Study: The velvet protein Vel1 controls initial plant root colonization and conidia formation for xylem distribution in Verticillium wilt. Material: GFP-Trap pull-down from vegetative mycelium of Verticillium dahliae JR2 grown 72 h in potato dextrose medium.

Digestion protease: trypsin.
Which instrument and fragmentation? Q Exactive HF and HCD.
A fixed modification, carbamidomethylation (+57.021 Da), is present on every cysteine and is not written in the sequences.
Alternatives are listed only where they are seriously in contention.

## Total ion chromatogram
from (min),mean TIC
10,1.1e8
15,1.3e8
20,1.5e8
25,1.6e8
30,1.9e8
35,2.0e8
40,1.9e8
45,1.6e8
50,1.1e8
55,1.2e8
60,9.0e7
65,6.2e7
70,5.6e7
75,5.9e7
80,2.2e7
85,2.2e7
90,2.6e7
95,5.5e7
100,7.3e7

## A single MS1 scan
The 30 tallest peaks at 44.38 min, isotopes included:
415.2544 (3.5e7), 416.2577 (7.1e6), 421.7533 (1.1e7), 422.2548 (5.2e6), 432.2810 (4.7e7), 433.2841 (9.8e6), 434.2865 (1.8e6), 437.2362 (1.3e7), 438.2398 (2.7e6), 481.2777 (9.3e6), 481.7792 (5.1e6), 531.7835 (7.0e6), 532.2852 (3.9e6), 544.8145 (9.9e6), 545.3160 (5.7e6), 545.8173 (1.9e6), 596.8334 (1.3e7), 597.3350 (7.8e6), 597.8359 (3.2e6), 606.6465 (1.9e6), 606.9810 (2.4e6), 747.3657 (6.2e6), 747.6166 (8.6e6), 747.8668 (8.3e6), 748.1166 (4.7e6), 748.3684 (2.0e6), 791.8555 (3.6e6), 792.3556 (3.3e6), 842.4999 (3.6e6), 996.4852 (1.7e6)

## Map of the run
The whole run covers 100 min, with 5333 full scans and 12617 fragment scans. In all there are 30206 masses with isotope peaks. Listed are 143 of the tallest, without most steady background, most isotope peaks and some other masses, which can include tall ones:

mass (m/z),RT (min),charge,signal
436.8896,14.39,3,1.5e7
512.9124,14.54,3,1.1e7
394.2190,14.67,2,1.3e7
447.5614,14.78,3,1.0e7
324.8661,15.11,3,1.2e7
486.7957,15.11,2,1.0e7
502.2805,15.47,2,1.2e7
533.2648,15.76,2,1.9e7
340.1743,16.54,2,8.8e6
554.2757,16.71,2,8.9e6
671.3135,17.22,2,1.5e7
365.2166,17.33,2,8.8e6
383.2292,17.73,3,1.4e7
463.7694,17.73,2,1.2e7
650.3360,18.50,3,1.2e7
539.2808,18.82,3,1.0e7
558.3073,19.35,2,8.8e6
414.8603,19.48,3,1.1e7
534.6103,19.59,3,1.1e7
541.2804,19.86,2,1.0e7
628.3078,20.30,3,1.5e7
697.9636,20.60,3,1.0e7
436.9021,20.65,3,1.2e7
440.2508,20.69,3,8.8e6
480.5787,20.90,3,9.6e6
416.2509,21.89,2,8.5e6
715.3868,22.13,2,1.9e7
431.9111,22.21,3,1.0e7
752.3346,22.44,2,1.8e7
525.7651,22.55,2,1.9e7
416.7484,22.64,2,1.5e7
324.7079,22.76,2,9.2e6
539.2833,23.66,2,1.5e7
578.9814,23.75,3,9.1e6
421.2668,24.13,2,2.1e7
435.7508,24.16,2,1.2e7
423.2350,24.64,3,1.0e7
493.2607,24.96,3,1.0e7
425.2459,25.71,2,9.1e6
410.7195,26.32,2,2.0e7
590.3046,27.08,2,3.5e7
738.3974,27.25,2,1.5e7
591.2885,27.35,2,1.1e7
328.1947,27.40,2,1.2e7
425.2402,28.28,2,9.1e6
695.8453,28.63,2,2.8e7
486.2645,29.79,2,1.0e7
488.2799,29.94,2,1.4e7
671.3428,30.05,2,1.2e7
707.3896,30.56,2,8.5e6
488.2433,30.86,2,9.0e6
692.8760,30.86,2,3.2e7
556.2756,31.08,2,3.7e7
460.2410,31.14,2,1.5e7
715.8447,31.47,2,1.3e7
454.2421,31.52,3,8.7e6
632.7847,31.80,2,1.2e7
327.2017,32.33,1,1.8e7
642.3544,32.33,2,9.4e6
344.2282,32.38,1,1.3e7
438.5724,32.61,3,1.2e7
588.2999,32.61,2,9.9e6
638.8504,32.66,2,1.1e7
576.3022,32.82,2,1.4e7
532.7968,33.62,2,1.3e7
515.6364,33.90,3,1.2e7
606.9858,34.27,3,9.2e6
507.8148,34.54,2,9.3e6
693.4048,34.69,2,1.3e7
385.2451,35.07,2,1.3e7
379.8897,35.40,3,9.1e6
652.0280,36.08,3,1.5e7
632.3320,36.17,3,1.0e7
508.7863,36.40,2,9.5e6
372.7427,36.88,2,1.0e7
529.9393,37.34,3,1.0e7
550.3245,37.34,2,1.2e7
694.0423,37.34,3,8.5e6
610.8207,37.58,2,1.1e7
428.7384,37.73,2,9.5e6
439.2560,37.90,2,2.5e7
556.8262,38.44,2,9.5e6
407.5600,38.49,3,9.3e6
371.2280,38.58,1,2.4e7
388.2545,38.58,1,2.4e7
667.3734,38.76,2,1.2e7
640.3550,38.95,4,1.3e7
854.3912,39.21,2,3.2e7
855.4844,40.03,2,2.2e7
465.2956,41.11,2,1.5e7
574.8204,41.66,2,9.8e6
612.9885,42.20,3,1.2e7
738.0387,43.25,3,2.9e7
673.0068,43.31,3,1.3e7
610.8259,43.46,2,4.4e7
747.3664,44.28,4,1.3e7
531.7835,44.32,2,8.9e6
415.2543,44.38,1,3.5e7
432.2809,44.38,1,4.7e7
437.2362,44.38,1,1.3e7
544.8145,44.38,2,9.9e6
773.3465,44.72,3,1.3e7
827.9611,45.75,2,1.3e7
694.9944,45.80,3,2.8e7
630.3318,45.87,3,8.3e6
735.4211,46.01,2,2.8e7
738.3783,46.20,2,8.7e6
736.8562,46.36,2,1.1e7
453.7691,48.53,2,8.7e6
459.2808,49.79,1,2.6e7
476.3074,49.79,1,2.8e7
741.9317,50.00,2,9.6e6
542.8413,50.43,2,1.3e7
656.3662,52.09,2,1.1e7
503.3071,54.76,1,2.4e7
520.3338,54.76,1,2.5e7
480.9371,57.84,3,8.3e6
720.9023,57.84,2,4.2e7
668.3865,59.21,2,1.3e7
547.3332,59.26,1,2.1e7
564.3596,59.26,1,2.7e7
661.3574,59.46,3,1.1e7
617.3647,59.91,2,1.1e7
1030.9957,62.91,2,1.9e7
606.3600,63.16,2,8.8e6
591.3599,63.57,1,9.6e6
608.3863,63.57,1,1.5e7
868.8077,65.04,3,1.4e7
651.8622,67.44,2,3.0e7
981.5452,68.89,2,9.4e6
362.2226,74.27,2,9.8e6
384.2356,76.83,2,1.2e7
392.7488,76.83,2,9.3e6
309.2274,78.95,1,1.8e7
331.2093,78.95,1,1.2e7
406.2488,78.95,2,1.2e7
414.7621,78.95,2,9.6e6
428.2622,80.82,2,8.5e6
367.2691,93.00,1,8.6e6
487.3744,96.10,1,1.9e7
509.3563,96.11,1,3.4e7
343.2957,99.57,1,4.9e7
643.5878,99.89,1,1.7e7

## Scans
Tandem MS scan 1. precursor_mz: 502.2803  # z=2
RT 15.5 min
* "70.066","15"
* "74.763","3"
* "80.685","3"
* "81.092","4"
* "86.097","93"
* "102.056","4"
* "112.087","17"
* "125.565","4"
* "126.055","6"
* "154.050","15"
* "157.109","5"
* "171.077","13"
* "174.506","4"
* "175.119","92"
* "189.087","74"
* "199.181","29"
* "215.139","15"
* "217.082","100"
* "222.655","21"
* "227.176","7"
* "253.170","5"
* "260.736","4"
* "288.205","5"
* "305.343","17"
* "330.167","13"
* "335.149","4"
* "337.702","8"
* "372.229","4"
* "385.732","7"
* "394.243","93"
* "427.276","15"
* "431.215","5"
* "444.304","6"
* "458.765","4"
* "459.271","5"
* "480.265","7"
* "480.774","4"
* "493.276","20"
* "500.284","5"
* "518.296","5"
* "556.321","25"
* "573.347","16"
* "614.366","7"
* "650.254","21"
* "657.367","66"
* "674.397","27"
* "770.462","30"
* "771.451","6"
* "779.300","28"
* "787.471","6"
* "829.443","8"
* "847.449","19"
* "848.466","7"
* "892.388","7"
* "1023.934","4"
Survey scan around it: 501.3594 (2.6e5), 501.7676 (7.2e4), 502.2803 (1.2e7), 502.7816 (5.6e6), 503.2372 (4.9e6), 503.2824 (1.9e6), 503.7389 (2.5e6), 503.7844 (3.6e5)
Marked peaks: 175.119 is y1 +R, 444.304 is y3 +LR, 573.347 is y4 +E, 674.397 is y5 +T, 337.702 is y5(2+), 394.243 is y6(2+) +I, 458.765 is y7(2+) +E, 217.082 is b2 +SE, 330.167 is b3 +I, 431.215 is b4 +T, 829.443 is b7 +ELR, 157.109 is y1-H2O, 427.276 is y3-NH3, 556.321 is y4-NH3, 657.367 is y5-NH3, 385.732 is y6-NH3(2+), 189.087 is a2, 493.276 is precursor-H2O(2+), 215.139 is int(IT), 500.284 is int(TELR), 86.097 is imm(L/I), 102.056 is imm(E), 112.087 is imm(R-NH3), 459.271 is y7(2+) 13C
Best candidate: SEITELRR - 0.99
Source protein: Keratin, type I cytoskeletal 10 (KRT10, P13645, Homo sapiens) (or a close relative), a common contaminant

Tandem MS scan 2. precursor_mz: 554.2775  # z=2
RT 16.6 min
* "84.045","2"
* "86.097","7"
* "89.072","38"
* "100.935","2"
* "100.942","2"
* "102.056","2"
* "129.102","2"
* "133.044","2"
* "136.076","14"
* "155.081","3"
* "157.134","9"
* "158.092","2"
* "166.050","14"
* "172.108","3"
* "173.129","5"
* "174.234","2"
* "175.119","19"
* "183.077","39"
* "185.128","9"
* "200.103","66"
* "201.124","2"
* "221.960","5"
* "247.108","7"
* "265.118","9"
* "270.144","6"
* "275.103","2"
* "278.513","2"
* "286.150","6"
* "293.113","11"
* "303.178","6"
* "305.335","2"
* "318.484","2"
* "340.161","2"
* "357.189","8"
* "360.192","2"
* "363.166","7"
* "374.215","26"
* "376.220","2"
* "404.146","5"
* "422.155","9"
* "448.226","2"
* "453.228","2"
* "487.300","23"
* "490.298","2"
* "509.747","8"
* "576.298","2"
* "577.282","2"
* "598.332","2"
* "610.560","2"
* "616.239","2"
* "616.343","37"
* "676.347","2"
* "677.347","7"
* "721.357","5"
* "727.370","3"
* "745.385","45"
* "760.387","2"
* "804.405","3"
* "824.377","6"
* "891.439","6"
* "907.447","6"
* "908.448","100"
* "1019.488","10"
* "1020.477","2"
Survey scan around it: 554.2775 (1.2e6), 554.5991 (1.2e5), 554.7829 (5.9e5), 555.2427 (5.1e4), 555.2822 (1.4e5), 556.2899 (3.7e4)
Marked peaks: 175.119 is y1 +R, 303.178 is y2 +Q, 374.215 is y3 +A, 487.300 is y4 +I, 616.343 is y5 +E, 745.385 is y6 +E, 908.448 is y7 +Y, 200.103 is b2 +AQ, 363.166 is b3 +Y, 158.092 is y1-NH3, 286.150 is y2-NH3, 357.189 is y3-NH3, 598.332 is y5-H2O, 727.370 is y6-H2O, 1019.488 is y8-NH3, 509.747 is y8-H2O(2+), 183.077 is b2-NH3, 172.108 is a2, 157.134 is int(IA-CO), 185.128 is int(IA), 265.118 is int(YE-CO), 275.103 is int(YE-H2O), 293.113 is int(YE), 404.146 is int(YEE-H2O), 422.155 is int(YEE), 84.045 is imm(E-H2O), 86.097 is imm(L/I), 102.056 is imm(E), 136.076 is imm(Y)
Best candidate: AQYEEIAQR - 0.99
Source protein: Keratin, type II cytoskeletal 2 epidermal (KRT2, P35908, Homo sapiens) (or a close relative), a common contaminant

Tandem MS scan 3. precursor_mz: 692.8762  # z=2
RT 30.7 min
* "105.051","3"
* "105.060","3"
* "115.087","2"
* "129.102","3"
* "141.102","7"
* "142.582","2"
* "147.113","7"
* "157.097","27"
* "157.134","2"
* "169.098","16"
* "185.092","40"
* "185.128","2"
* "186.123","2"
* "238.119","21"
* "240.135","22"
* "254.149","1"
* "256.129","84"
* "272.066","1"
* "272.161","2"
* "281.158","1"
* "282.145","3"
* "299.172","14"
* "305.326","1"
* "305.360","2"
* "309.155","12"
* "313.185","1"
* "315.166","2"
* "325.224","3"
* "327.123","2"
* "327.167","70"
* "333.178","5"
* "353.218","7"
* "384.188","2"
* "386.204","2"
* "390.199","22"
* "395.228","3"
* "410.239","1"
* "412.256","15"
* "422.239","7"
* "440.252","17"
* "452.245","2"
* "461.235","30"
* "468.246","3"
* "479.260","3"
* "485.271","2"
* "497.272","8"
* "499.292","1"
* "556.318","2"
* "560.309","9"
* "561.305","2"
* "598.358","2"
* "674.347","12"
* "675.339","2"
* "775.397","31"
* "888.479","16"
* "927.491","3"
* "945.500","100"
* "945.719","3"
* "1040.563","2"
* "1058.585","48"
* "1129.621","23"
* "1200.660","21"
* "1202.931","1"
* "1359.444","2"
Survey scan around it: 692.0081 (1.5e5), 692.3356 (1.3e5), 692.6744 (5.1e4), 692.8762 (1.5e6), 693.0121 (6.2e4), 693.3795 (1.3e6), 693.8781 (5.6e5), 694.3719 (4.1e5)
Marked peaks: 147.113 is y1 +K, 333.178 is y3 +GE, 390.199 is y4 +G, 461.235 is y5 +A, 560.309 is y6 +V, 674.347 is y7 +N, 775.397 is y8 +T, 888.479 is y9 +L, 945.500 is y10 +G, 1058.585 is y11 +L, 1129.621 is y12 +A, 1200.660 is y13 +A, 185.092 is b2 +SP, 256.129 is b3 +A, 327.167 is b4 +A, 440.252 is b5 +L, 497.272 is b6 +G, 129.102 is y1-H2O, 315.166 is y3-H2O, 927.491 is y10-H2O, 238.119 is b3-H2O, 309.155 is b4-H2O, 422.239 is b5-H2O, 479.260 is b6-H2O, 157.097 is a2, 299.172 is a4, 412.256 is a5, 141.102 is int(PA-CO), 157.134 is int(AL-CO), 169.098 is int(PA), 185.128 is int(AL), 240.135 is int(PAA), 254.149 is int(GLT-H2O), 272.161 is int(GLT), 313.185 is int(AALG), 353.218 is int(PAAL), 386.204 is int(GLTN), 410.239 is int(PAALG)
Best candidate: SPAALGLTNVAGGEK - 0.99
Source protein: ATP citrate synthase (VDGE_06973, A0A444SB98)

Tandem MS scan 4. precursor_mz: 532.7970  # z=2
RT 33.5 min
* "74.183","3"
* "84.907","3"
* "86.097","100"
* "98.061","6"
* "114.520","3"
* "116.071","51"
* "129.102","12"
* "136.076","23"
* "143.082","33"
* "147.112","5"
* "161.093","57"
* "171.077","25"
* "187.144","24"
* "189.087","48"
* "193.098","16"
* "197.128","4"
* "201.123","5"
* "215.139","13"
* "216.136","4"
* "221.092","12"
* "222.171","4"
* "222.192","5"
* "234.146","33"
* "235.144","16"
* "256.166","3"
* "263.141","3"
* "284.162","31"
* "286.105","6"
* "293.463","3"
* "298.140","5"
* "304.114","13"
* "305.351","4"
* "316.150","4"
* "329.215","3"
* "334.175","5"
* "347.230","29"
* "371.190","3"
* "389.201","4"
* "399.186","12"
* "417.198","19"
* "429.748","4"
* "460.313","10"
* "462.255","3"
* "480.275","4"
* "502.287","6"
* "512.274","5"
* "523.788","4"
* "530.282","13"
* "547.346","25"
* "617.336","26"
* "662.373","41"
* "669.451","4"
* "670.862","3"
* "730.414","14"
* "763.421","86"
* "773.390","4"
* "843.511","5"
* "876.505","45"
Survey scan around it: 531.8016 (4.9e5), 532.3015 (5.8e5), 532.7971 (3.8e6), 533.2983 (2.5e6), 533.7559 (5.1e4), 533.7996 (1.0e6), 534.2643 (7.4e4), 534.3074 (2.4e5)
Marked peaks: 147.112 is y1 +K, 234.146 is y2 +S, 347.230 is y3 +L, 460.313 is y4 +L, 547.346 is y5 +S, 662.373 is y6 +D, 763.421 is y7 +T, 876.505 is y8 +L, 189.087 is b2 +ST, 129.102 is y1-H2O, 216.136 is y2-H2O, 329.215 is y3-H2O, 429.748 is y8-H2O(2+), 480.275 is y9-H2O(2+), 171.077 is b2-H2O, 284.162 is b3-H2O, 161.093 is a2, 523.788 is precursor-H2O(2+), 187.144 is int(TL-CO), 197.128 is int(TL-H2O), 201.123 is int(SL), 215.139 is int(TL), 286.105 is int(TDS-H2O), 298.140 is int(DSL-H2O), 304.114 is int(TDS), 316.150 is int(DSL), 417.198 is int(LTDS), 86.097 is imm(L/I)
Best candidate: STLTDSLLSK - 0.99
Source protein: Elongation factor 2 (BJF96_g2398, A0A2J8CTE7)

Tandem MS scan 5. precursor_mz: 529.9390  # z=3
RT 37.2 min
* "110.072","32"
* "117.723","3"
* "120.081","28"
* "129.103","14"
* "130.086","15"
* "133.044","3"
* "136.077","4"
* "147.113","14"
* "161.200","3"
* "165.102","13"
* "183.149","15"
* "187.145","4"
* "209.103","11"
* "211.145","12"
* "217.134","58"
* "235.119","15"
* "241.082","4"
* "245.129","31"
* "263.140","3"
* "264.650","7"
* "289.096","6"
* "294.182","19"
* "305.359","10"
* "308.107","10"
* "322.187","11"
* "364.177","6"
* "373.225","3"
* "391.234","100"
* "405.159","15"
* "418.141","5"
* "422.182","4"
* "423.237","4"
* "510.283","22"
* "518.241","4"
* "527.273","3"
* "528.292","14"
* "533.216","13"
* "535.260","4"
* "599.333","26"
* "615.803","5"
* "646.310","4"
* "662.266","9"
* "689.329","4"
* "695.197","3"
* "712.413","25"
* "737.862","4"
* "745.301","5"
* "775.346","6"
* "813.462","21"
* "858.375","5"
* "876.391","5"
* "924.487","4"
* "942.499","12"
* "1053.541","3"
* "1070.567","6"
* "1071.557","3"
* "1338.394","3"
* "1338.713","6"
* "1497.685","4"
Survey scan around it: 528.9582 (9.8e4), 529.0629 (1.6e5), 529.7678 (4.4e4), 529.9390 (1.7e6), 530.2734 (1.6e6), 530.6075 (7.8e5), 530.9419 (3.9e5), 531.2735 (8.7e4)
Marked peaks: 147.113 is y1 +K, 294.182 is y2 +F, 391.234 is y3 +P, 528.292 is y4 +H, 264.650 is y4(2+), 599.333 is y5 +A, 712.413 is y6 +L, 813.462 is y7 +T, 942.499 is y8 +E, 1070.567 is y9 +Q, 615.803 is y10(2+) +C, 689.329 is y11(2+) +F, 737.862 is y12(2+) +P, 211.145 is b2 +LP, 518.241 is b4 +FC, 646.310 is b5 +Q, 775.346 is b6 +E, 876.391 is b7 +T, 129.103 is y1-H2O, 130.086 is y1-NH3, 373.225 is y3-H2O, 510.283 is y4-H2O, 924.487 is y8-H2O, 1053.541 is y9-NH3, 527.273 is y9-NH3(2+), 858.375 is b7-H2O, 183.149 is a2, 209.103 is int(AH), 217.134 is int(PF-CO), 235.119 is int(HP), 245.129 is int(PF), 289.096 is int(CQ), 308.107 is int(FC), 322.187 is int(LAH), 405.159 is int(PFC), 418.141 is int(CQE), 423.237 is int(TLAH), 533.216 is int(PFCQ), 662.266 is int(PFCQE), 110.072 is imm(H), 120.081 is imm(F), 133.044 is imm(C(cam))
Best candidate: LPFCQETLAHPFK - 0.99
Source protein: CENP-V/GFA domain-containing protein (BJF96_g9300, A0A2J8DU20)

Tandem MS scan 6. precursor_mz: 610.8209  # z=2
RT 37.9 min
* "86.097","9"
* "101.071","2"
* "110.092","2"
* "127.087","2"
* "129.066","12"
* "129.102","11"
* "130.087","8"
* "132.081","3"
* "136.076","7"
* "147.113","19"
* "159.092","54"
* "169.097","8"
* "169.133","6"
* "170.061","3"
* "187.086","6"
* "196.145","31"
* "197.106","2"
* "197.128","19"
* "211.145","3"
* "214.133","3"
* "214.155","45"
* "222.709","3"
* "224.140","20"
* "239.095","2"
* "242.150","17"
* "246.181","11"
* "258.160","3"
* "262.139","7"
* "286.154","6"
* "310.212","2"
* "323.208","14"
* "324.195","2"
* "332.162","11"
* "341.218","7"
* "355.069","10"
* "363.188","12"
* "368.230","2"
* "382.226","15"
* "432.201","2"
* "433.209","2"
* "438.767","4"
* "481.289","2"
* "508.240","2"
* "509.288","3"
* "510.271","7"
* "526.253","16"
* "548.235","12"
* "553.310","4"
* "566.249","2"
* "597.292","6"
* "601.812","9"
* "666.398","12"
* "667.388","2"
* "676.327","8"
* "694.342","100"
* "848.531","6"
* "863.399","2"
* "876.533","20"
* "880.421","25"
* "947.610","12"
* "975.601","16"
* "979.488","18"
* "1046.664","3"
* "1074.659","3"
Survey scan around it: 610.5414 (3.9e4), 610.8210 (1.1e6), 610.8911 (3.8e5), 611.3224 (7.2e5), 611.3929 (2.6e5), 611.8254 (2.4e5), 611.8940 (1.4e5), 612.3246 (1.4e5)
Marked peaks: 147.113 is y1 +K, 262.139 is y2 +D, 363.188 is y3 +T, 526.253 is y4 +Y, 597.292 is y5 +A, 694.342 is y6 +P, 880.421 is y7 +W, 979.488 is y8 +V, 242.150 is b2 +QI, 341.218 is b3 +V, 129.102 is y1-H2O, 130.087 is y1-NH3, 508.240 is y4-H2O, 676.327 is y6-H2O, 863.399 is y7-NH3, 432.201 is y7-NH3(2+), 224.140 is b2-H2O, 323.208 is b3-H2O, 324.195 is b3-NH3, 509.288 is b4-H2O, 510.271 is b4-NH3, 101.071 is a1, 214.155 is a2, 601.812 is precursor-H2O(2+), 169.097 is int(PA), 258.160 is int(VW-CO), 286.154 is int(VW), 332.162 is int(PAY), 433.209 is int(PAYT), 548.235 is int(PAYTD), 86.097 is imm(L/I), 136.076 is imm(Y), 159.092 is imm(W)
Best candidate: QIVWPAYTDK - 0.99
Source protein: Small secreted protein (BJF96_g6691, A0A2J8D9Z8)

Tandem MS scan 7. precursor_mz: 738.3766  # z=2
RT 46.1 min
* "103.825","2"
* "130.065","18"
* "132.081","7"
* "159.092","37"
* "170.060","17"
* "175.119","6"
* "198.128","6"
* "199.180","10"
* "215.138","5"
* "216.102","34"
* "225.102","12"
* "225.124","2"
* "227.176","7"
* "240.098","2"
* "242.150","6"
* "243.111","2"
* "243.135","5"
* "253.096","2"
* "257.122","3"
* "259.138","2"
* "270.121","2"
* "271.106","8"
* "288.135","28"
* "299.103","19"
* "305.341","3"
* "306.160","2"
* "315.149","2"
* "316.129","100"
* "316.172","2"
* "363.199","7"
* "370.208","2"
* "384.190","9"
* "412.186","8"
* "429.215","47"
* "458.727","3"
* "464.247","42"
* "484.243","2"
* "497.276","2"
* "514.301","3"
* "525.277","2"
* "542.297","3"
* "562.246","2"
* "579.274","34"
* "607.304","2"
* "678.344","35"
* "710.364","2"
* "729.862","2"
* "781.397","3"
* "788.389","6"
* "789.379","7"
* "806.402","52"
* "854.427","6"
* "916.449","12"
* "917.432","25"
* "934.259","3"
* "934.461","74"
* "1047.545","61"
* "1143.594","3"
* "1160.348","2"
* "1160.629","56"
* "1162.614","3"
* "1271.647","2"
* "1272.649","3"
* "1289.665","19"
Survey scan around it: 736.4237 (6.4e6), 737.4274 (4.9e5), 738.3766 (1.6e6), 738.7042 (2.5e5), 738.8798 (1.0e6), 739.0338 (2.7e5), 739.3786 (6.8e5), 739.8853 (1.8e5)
Marked peaks: 175.119 is y1 +R, 363.199 is y3 +ST, 464.247 is y4 +T, 579.274 is y5 +D, 678.344 is y6 +V, 806.402 is y7 +Q, 934.461 is y8 +Q, 1047.545 is y9 +L, 1160.629 is y10 +L, 1289.665 is y11 +E, 316.129 is b2 +WE, 429.215 is b3 +L, 542.297 is b4 +L, 259.138 is y2-NH3, 562.246 is y5-NH3, 788.389 is y7-H2O, 789.379 is y7-NH3, 916.449 is y8-H2O, 917.432 is y8-NH3, 458.727 is y8-H2O(2+), 1143.594 is y10-NH3, 1272.649 is y11-NH3, 781.397 is b6-NH3, 288.135 is a2, 514.301 is a4, 729.862 is precursor-NH3(2+), 199.180 is int(LL-CO), 215.138 is int(EL-CO), 225.124 is int(EL-H2O), 227.176 is int(LL), 242.150 is int(LQ), 243.135 is int(EL), 257.122 is int(QQ), 370.208 is int(LQQ), 159.092 is imm(W)
Best candidate: WELLQQVDTSTR - 0.99
Source protein: Keratin, type II cytoskeletal 1 (KRT1, P04264, Homo sapiens) (or a close relative), a common contaminant

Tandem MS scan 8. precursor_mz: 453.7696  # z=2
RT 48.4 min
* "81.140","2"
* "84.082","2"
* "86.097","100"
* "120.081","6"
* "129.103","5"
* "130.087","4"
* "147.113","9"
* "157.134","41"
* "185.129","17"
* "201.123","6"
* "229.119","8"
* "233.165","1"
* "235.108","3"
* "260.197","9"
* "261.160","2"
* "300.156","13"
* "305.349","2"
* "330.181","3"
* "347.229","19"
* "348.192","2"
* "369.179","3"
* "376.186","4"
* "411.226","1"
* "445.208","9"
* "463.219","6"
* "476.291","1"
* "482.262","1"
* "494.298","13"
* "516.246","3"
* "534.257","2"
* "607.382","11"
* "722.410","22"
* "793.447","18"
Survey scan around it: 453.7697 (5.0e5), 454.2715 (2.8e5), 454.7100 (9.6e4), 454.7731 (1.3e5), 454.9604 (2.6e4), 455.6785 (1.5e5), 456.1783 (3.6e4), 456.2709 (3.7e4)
Marked peaks: 147.113 is y1 +K, 260.197 is y2 +L, 347.229 is y3 +S, 494.298 is y4 +F, 607.382 is y5 +L, 722.410 is y6 +D, 793.447 is y7 +A, 185.129 is b2 +LA, 300.156 is b3 +D, 129.103 is y1-H2O, 130.087 is y1-NH3, 476.291 is y4-H2O, 157.134 is a2, 201.123 is int(SL), 229.119 is int(DL), 233.165 is int(LF-CO), 235.108 is int(FS), 261.160 is int(LF), 330.181 is int(LFS-H2O), 348.192 is int(LFS), 376.186 is int(DLF), 463.219 is int(DLFS), 84.082 is imm(K-NH3), 86.097 is imm(L/I), 120.081 is imm(F)
Best candidate: LADLFSLK - 0.99
Source protein: L-xylulose reductase (BJF96_g3324, A0A2J8C9H0)

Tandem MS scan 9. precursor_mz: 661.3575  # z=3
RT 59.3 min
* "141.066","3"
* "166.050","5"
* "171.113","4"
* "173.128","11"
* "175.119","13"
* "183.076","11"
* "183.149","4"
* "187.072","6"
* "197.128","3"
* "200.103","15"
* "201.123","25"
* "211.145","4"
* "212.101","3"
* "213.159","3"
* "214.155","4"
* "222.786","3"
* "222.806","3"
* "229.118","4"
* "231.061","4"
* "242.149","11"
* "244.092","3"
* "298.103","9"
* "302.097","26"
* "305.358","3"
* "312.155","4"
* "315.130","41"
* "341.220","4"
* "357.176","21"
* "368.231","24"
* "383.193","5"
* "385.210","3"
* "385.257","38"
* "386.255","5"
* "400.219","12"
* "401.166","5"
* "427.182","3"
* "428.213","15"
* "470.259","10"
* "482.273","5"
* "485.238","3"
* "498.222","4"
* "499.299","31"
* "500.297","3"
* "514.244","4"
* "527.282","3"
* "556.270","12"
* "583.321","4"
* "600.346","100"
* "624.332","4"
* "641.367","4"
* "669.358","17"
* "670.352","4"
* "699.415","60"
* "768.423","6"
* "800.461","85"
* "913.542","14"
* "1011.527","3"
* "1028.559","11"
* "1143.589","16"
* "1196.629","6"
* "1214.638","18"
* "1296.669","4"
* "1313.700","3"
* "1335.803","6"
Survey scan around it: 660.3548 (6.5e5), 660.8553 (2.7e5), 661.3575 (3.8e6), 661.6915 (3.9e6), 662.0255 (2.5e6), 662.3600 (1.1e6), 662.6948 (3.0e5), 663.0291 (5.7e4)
Marked peaks: 175.119 is y1 +R, 385.257 is y3 +PI, 499.299 is y4 +N, 600.346 is y5 +T, 699.415 is y6 +V, 800.461 is y7 +T, 913.542 is y8 +L, 1028.559 is y9 +D, 1143.589 is y10 +D, 1214.638 is y11 +A, 1313.700 is y12 +V, 200.103 is b2 +AQ, 315.130 is b3 +D, 428.213 is b4 +I, 556.270 is b5 +Q, 669.358 is b6 +L, 768.423 is b7 +V, 368.231 is y3-NH3, 482.273 is y4-NH3, 583.321 is y5-NH3, 1011.527 is y9-NH3, 1196.629 is y11-H2O, 1296.669 is y12-NH3, 183.076 is b2-NH3, 298.103 is b3-NH3, 400.219 is a4, 171.113 is int(VA), 173.128 is int(TV-CO), 183.149 is int(PI-CO), 187.072 is int(AD), 201.123 is int(TV), 211.145 is int(PI), 212.101 is int(NP), 213.159 is int(LV), 214.155 is int(IQ-CO), 229.118 is int(DI), 231.061 is int(DD), 242.149 is int(IQ), 244.092 is int(QD), 302.097 is int(ADD), 341.220 is int(QLV), 357.176 is int(QDI), 401.166 is int(VADD), 470.259 is int(DIQL), 485.238 is int(QDIQ)
Best candidate: AQDIQLVADDLTVTNPIR - 0.99
Source protein: Enolase (BJF96_g7533, A0A2J8FR21)

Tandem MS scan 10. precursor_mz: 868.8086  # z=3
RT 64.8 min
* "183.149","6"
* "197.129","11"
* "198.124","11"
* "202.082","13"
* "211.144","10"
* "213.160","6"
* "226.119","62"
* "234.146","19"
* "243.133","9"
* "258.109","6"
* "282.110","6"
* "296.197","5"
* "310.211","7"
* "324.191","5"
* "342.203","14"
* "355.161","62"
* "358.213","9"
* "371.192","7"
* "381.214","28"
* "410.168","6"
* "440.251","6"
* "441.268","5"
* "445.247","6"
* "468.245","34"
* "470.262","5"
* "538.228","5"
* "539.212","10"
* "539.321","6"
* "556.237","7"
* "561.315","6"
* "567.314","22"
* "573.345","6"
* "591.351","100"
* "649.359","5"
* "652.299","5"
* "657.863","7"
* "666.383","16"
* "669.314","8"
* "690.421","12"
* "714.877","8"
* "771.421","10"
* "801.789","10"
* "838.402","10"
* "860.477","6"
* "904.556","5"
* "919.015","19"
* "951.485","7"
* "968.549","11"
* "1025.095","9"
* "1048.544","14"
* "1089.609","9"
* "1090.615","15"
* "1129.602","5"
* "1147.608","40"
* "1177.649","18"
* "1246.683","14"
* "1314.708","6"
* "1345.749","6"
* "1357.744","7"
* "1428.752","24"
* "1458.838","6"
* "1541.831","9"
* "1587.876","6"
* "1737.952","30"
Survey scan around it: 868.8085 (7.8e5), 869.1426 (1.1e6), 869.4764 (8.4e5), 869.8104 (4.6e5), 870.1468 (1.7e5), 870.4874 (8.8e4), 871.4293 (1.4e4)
Marked peaks: 234.146 is y2 +SK, 381.214 is y3 +F, 591.351 is y5 +PL, 690.421 is y6 +V, 904.556 is y8 +TI, 1090.615 is y10 +GE, 1177.649 is y11 +S, 1314.708 is y12 +H, 657.863 is y12(2+), 1428.752 is y14 +GG, 714.877 is y14(2+), 1541.831 is y15 +I, 771.421 is y15(2+), 1737.952 is y17 +PV, 919.015 is y18(2+) +V, 968.549 is y19(2+) +V, 1025.095 is y20(2+) +L, 1089.609 is y21(2+) +E, 202.082 is b2 +SN, 556.237 is b5 +PQE, 669.314 is b6 +L, 573.345 is y5-H2O, 860.477 is y17-H2O(2+), 282.110 is b3-NH3, 410.168 is b4-NH3, 538.228 is b5-H2O, 539.212 is b5-NH3, 652.299 is b6-NH3, 183.149 is int(PL-CO), 197.129 is int(VP), 198.124 is int(PQ-CO), 211.144 is int(PL), 213.160 is int(LV), 226.119 is int(PQ), 243.133 is int(EL), 258.109 is int(QE), 296.197 is int(VVP), 310.211 is int(PVI), 324.191 is int(ELV-H2O), 342.203 is int(ELV), 355.161 is int(PQE), 358.213 is int(PLF), 371.192 is int(QEL), 441.268 is int(ELVV), 445.247 is int(PLFS), 468.245 is int(PQEL), 470.262 is int(QELV), 561.315 is int(PVIGGH), 567.314 is int(PQELV), 666.383 is int(PQELVV)
Best candidate: SNPQELVVPVIGGHSGETIVPLFSK - 0.99
Source protein: Malate dehydrogenase (VDGE_06317, A0A444RRG8)

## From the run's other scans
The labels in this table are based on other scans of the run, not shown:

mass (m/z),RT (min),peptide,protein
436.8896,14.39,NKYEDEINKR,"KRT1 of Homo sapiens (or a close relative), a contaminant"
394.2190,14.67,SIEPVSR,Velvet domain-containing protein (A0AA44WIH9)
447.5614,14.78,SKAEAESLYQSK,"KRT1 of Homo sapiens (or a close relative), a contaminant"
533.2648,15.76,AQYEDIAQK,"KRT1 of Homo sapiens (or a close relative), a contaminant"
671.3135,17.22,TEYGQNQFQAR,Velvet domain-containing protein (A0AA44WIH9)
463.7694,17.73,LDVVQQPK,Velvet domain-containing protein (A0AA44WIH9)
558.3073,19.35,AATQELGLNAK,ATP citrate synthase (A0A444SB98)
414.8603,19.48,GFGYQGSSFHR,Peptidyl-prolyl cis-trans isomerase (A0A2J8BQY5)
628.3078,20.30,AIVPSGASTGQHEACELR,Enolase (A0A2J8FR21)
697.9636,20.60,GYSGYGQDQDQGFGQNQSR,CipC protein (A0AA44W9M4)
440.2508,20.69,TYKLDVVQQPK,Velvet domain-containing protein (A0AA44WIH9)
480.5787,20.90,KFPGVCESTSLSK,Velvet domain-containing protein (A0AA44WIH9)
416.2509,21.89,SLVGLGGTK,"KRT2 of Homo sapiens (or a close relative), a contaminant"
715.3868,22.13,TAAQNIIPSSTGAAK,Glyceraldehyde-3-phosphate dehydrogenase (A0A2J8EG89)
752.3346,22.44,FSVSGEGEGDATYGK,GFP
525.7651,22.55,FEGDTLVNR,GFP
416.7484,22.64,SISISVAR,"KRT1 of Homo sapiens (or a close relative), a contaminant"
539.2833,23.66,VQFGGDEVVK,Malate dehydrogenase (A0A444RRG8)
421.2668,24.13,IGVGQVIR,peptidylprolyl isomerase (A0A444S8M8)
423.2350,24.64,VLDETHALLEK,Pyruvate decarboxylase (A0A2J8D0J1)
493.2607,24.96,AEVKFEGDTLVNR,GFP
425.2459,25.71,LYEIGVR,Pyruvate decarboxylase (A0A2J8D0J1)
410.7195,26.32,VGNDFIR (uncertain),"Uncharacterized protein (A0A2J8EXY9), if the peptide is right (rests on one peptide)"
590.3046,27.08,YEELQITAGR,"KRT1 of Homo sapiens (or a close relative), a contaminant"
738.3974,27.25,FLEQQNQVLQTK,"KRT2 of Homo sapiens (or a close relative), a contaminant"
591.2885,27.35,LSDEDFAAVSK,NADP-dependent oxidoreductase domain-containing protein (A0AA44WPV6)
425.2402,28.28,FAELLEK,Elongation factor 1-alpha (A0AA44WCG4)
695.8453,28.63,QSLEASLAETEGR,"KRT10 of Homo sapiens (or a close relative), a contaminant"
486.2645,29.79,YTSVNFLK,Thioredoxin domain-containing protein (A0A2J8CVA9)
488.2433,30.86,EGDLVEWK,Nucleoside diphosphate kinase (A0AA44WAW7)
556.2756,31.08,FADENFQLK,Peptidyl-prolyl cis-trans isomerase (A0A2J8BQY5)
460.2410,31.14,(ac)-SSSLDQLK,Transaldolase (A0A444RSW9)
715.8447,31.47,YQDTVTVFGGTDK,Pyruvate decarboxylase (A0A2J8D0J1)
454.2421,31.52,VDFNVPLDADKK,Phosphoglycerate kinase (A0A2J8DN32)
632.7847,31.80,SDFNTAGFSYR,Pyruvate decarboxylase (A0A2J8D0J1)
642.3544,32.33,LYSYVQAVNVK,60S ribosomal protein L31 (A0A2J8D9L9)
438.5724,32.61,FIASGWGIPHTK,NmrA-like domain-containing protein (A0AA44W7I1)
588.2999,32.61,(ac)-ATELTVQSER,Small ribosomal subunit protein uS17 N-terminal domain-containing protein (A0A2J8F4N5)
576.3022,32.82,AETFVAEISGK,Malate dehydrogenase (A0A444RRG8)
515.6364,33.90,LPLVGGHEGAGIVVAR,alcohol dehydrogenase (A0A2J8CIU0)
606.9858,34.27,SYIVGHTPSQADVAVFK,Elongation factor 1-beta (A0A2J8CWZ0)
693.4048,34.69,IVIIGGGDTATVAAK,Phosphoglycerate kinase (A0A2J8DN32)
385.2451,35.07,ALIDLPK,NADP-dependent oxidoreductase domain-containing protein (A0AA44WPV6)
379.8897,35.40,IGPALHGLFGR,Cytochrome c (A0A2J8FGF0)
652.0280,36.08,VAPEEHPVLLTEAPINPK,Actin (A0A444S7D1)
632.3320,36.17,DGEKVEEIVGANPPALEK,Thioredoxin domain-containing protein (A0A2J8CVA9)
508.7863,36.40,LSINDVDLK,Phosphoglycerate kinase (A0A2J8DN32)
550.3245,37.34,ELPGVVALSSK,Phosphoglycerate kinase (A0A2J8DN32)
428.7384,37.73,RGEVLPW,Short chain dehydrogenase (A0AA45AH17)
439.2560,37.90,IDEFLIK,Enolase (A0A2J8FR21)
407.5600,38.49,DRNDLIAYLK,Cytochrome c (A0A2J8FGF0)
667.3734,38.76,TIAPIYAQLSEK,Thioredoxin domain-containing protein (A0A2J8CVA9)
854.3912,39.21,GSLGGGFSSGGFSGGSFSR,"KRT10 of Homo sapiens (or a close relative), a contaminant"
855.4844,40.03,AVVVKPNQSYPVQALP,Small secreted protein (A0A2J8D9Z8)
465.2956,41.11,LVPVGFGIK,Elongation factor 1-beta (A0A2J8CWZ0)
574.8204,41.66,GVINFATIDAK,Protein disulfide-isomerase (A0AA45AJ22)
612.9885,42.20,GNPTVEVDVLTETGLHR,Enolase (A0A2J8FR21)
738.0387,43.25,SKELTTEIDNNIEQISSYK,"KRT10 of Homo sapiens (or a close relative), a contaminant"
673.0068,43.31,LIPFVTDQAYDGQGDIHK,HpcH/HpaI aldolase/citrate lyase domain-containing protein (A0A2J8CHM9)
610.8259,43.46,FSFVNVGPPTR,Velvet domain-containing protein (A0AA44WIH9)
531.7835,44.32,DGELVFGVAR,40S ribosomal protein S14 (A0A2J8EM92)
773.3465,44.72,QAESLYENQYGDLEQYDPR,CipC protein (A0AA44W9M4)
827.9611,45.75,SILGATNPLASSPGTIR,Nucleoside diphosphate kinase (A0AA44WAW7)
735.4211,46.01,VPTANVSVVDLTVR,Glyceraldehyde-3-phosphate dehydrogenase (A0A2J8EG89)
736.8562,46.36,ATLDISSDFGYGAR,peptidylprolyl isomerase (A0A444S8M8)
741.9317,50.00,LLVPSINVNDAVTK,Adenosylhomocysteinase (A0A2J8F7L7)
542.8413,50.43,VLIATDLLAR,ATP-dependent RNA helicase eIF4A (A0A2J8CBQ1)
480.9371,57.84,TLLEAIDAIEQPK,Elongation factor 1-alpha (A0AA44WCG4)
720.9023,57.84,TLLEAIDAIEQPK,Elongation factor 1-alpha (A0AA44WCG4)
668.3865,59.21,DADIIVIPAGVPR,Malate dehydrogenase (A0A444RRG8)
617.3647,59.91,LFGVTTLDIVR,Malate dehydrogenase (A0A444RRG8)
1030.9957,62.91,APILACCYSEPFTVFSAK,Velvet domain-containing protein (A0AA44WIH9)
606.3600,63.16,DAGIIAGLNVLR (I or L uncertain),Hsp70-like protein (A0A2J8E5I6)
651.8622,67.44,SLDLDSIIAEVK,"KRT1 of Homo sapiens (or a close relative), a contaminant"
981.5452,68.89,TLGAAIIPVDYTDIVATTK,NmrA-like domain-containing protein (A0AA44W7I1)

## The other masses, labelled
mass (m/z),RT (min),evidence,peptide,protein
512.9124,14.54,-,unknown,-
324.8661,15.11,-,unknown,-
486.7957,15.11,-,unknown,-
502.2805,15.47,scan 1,SEITELRR,"KRT10 of Homo sapiens (or a close relative), a contaminant"
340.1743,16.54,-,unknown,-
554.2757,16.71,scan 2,AQYEEIAQR,"KRT2 of Homo sapiens (or a close relative), a contaminant"
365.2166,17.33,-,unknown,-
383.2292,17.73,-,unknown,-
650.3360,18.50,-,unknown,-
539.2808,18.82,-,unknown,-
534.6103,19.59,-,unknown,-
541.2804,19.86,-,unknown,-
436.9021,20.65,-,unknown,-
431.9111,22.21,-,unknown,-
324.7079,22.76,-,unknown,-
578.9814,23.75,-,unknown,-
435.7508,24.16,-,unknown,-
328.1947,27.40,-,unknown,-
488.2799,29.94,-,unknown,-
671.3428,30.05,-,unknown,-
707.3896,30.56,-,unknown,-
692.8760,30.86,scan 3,SPAALGLTNVAGGEK,ATP citrate synthase (A0A444SB98)
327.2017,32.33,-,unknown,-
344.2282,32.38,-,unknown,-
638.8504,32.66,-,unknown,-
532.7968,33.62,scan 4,STLTDSLLSK,Elongation factor 2 (A0A2J8CTE7)
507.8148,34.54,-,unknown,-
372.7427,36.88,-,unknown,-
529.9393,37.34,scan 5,LPFCQETLAHPFK,CENP-V/GFA domain-containing protein (A0A2J8DU20)
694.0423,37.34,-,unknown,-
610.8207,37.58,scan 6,QIVWPAYTDK,Small secreted protein (A0A2J8D9Z8)
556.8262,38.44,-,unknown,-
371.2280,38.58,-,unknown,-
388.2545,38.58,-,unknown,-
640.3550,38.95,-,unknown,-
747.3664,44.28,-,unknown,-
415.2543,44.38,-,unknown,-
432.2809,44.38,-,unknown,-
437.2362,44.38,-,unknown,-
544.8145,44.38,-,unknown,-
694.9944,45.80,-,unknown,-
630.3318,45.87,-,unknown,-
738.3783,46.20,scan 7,WELLQQVDTSTR,"KRT1 of Homo sapiens (or a close relative), a contaminant"
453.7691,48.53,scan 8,LADLFSLK,L-xylulose reductase (A0A2J8C9H0)
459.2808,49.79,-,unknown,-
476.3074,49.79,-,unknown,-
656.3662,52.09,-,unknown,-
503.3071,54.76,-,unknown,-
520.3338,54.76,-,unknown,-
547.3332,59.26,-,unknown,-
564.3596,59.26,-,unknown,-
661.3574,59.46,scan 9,AQDIQLVADDLTVTNPIR,Enolase (A0A2J8FR21)
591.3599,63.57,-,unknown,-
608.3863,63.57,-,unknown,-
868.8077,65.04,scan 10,SNPQELVVPVIGGHSGETIVPLFSK,Malate dehydrogenase (A0A444RRG8)
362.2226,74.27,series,"probably a PEG-type polymer or detergent, one of a series 44.026 Da apart in neutral mass",-
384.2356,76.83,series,"probably a PEG-type polymer or detergent, one of a series 44.026 Da apart in neutral mass",-
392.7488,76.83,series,"probably a PEG-type polymer or detergent, one of a series 44.026 Da apart in neutral mass",-
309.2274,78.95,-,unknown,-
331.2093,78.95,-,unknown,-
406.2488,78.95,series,"probably a PEG-type polymer or detergent, one of a series 44.026 Da apart in neutral mass",-
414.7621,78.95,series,"probably a PEG-type polymer or detergent, one of a series 44.026 Da apart in neutral mass",-
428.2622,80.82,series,"probably a PEG-type polymer or detergent, one of a series 44.026 Da apart in neutral mass",-
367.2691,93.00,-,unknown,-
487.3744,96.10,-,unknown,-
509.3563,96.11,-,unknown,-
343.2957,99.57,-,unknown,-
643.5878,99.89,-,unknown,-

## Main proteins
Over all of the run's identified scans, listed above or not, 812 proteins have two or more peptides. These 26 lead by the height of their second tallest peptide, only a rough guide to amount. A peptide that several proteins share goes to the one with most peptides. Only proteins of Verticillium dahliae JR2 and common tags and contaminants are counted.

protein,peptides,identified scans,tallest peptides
"Keratin, type I cytoskeletal 10 (KRT10, P13645, Homo sapiens), a common contaminant",35,77,9.7e7 4.5e7 3.3e7
"Elongation factor 1-alpha (BJF96_g9814, A0AA44WCG4)",13,27,4.2e7 3.7e7 2.4e7
"Keratin, type II cytoskeletal 1 (KRT1, P04264, Homo sapiens), a common contaminant",27,51,3.5e7 3.0e7 2.2e7
"Velvet domain-containing protein (BJF96_g4857, A0AA44WIH9)",17,34,4.4e7 2.8e7 1.9e7
"Glyceraldehyde-3-phosphate dehydrogenase (BJF96_g223, A0A2J8EG89)",18,36,2.8e7 1.9e7 1.8e7
"Green fluorescent protein (GFP, P42212, Aequorea victoria)",9,17,1.9e7 1.8e7 1.1e7
"Peptidyl-prolyl cis-trans isomerase (BJF96_g9547, A0A2J8BQY5)",8,25,3.7e7 1.7e7 1.7e7
"Keratin, type II cytoskeletal 2 epidermal (KRT2, P35908, Homo sapiens), a common contaminant",46,70,1.7e7 1.5e7 1.1e7
"Enolase (BJF96_g7533, A0A2J8FR21)",22,39,2.5e7 1.5e7 1.2e7
"Transaldolase (BJF96_g5255, A0A444RSW9)",20,29,1.5e7 1.5e7 1.1e7
"ATP citrate synthase (VDGE_06973, A0A444SB98)",22,36,3.2e7 1.4e7 1.4e7
"Malate dehydrogenase (VDGE_06317, A0A444RRG8)",21,31,1.5e7 1.4e7 1.4e7
"CipC protein (BJF96_g9364, A0AA44W9M4)",14,26,3.7e7 1.3e7 1.0e7
"Pyruvate decarboxylase (BJF96_g10023, A0A2J8D0J1)",25,39,1.3e7 1.2e7 1.0e7
"Phosphoglycerate kinase (VDGE_07805, A0A2J8DN32)",22,34,1.3e7 1.2e7 9.9e6
"NmrA-like domain-containing protein (BJF96_g10301, A0AA44W7I1)",9,21,2.2e7 1.2e7 9.4e6
"peptidylprolyl isomerase (VDGE_00423, A0A444S8M8)",7,12,2.1e7 1.2e7 1.1e7
"NADP-dependent oxidoreductase domain-containing protein (BJF96_g3221, A0AA44WPV6)",16,23,1.3e7 1.1e7 9.2e6
"Small secreted protein (BJF96_g6691, A0A2J8D9Z8)",6,19,2.2e7 1.1e7 6.7e6
"Thioredoxin domain-containing protein (BJF96_g6890, A0A2J8CVA9)",8,15,1.2e7 1.0e7 1.0e7
"Elongation factor 1-beta (BJF96_g4821, A0A2J8CWZ0)",8,15,1.5e7 9.2e6 4.6e6
"Cytochrome c (BJF96_g4246, A0A2J8FGF0)",11,19,9.3e6 9.1e6 7.9e6
"Nucleoside diphosphate kinase (BJF96_g9368, A0AA44WAW7)",8,10,1.3e7 9.0e6 8.1e6
"Hsp70-like protein (BJF96_g302, A0A2J8E5I6)",29,41,1.3e7 8.8e6 6.0e6
"L-xylulose reductase (BJF96_g3324, A0A2J8C9H0)",11,14,9.2e6 8.7e6 7.7e6
"14-3-3 domain-containing protein (BJF96_g4740, A0A444S428)",16,23,1.4e7 8.6e6 4.3e6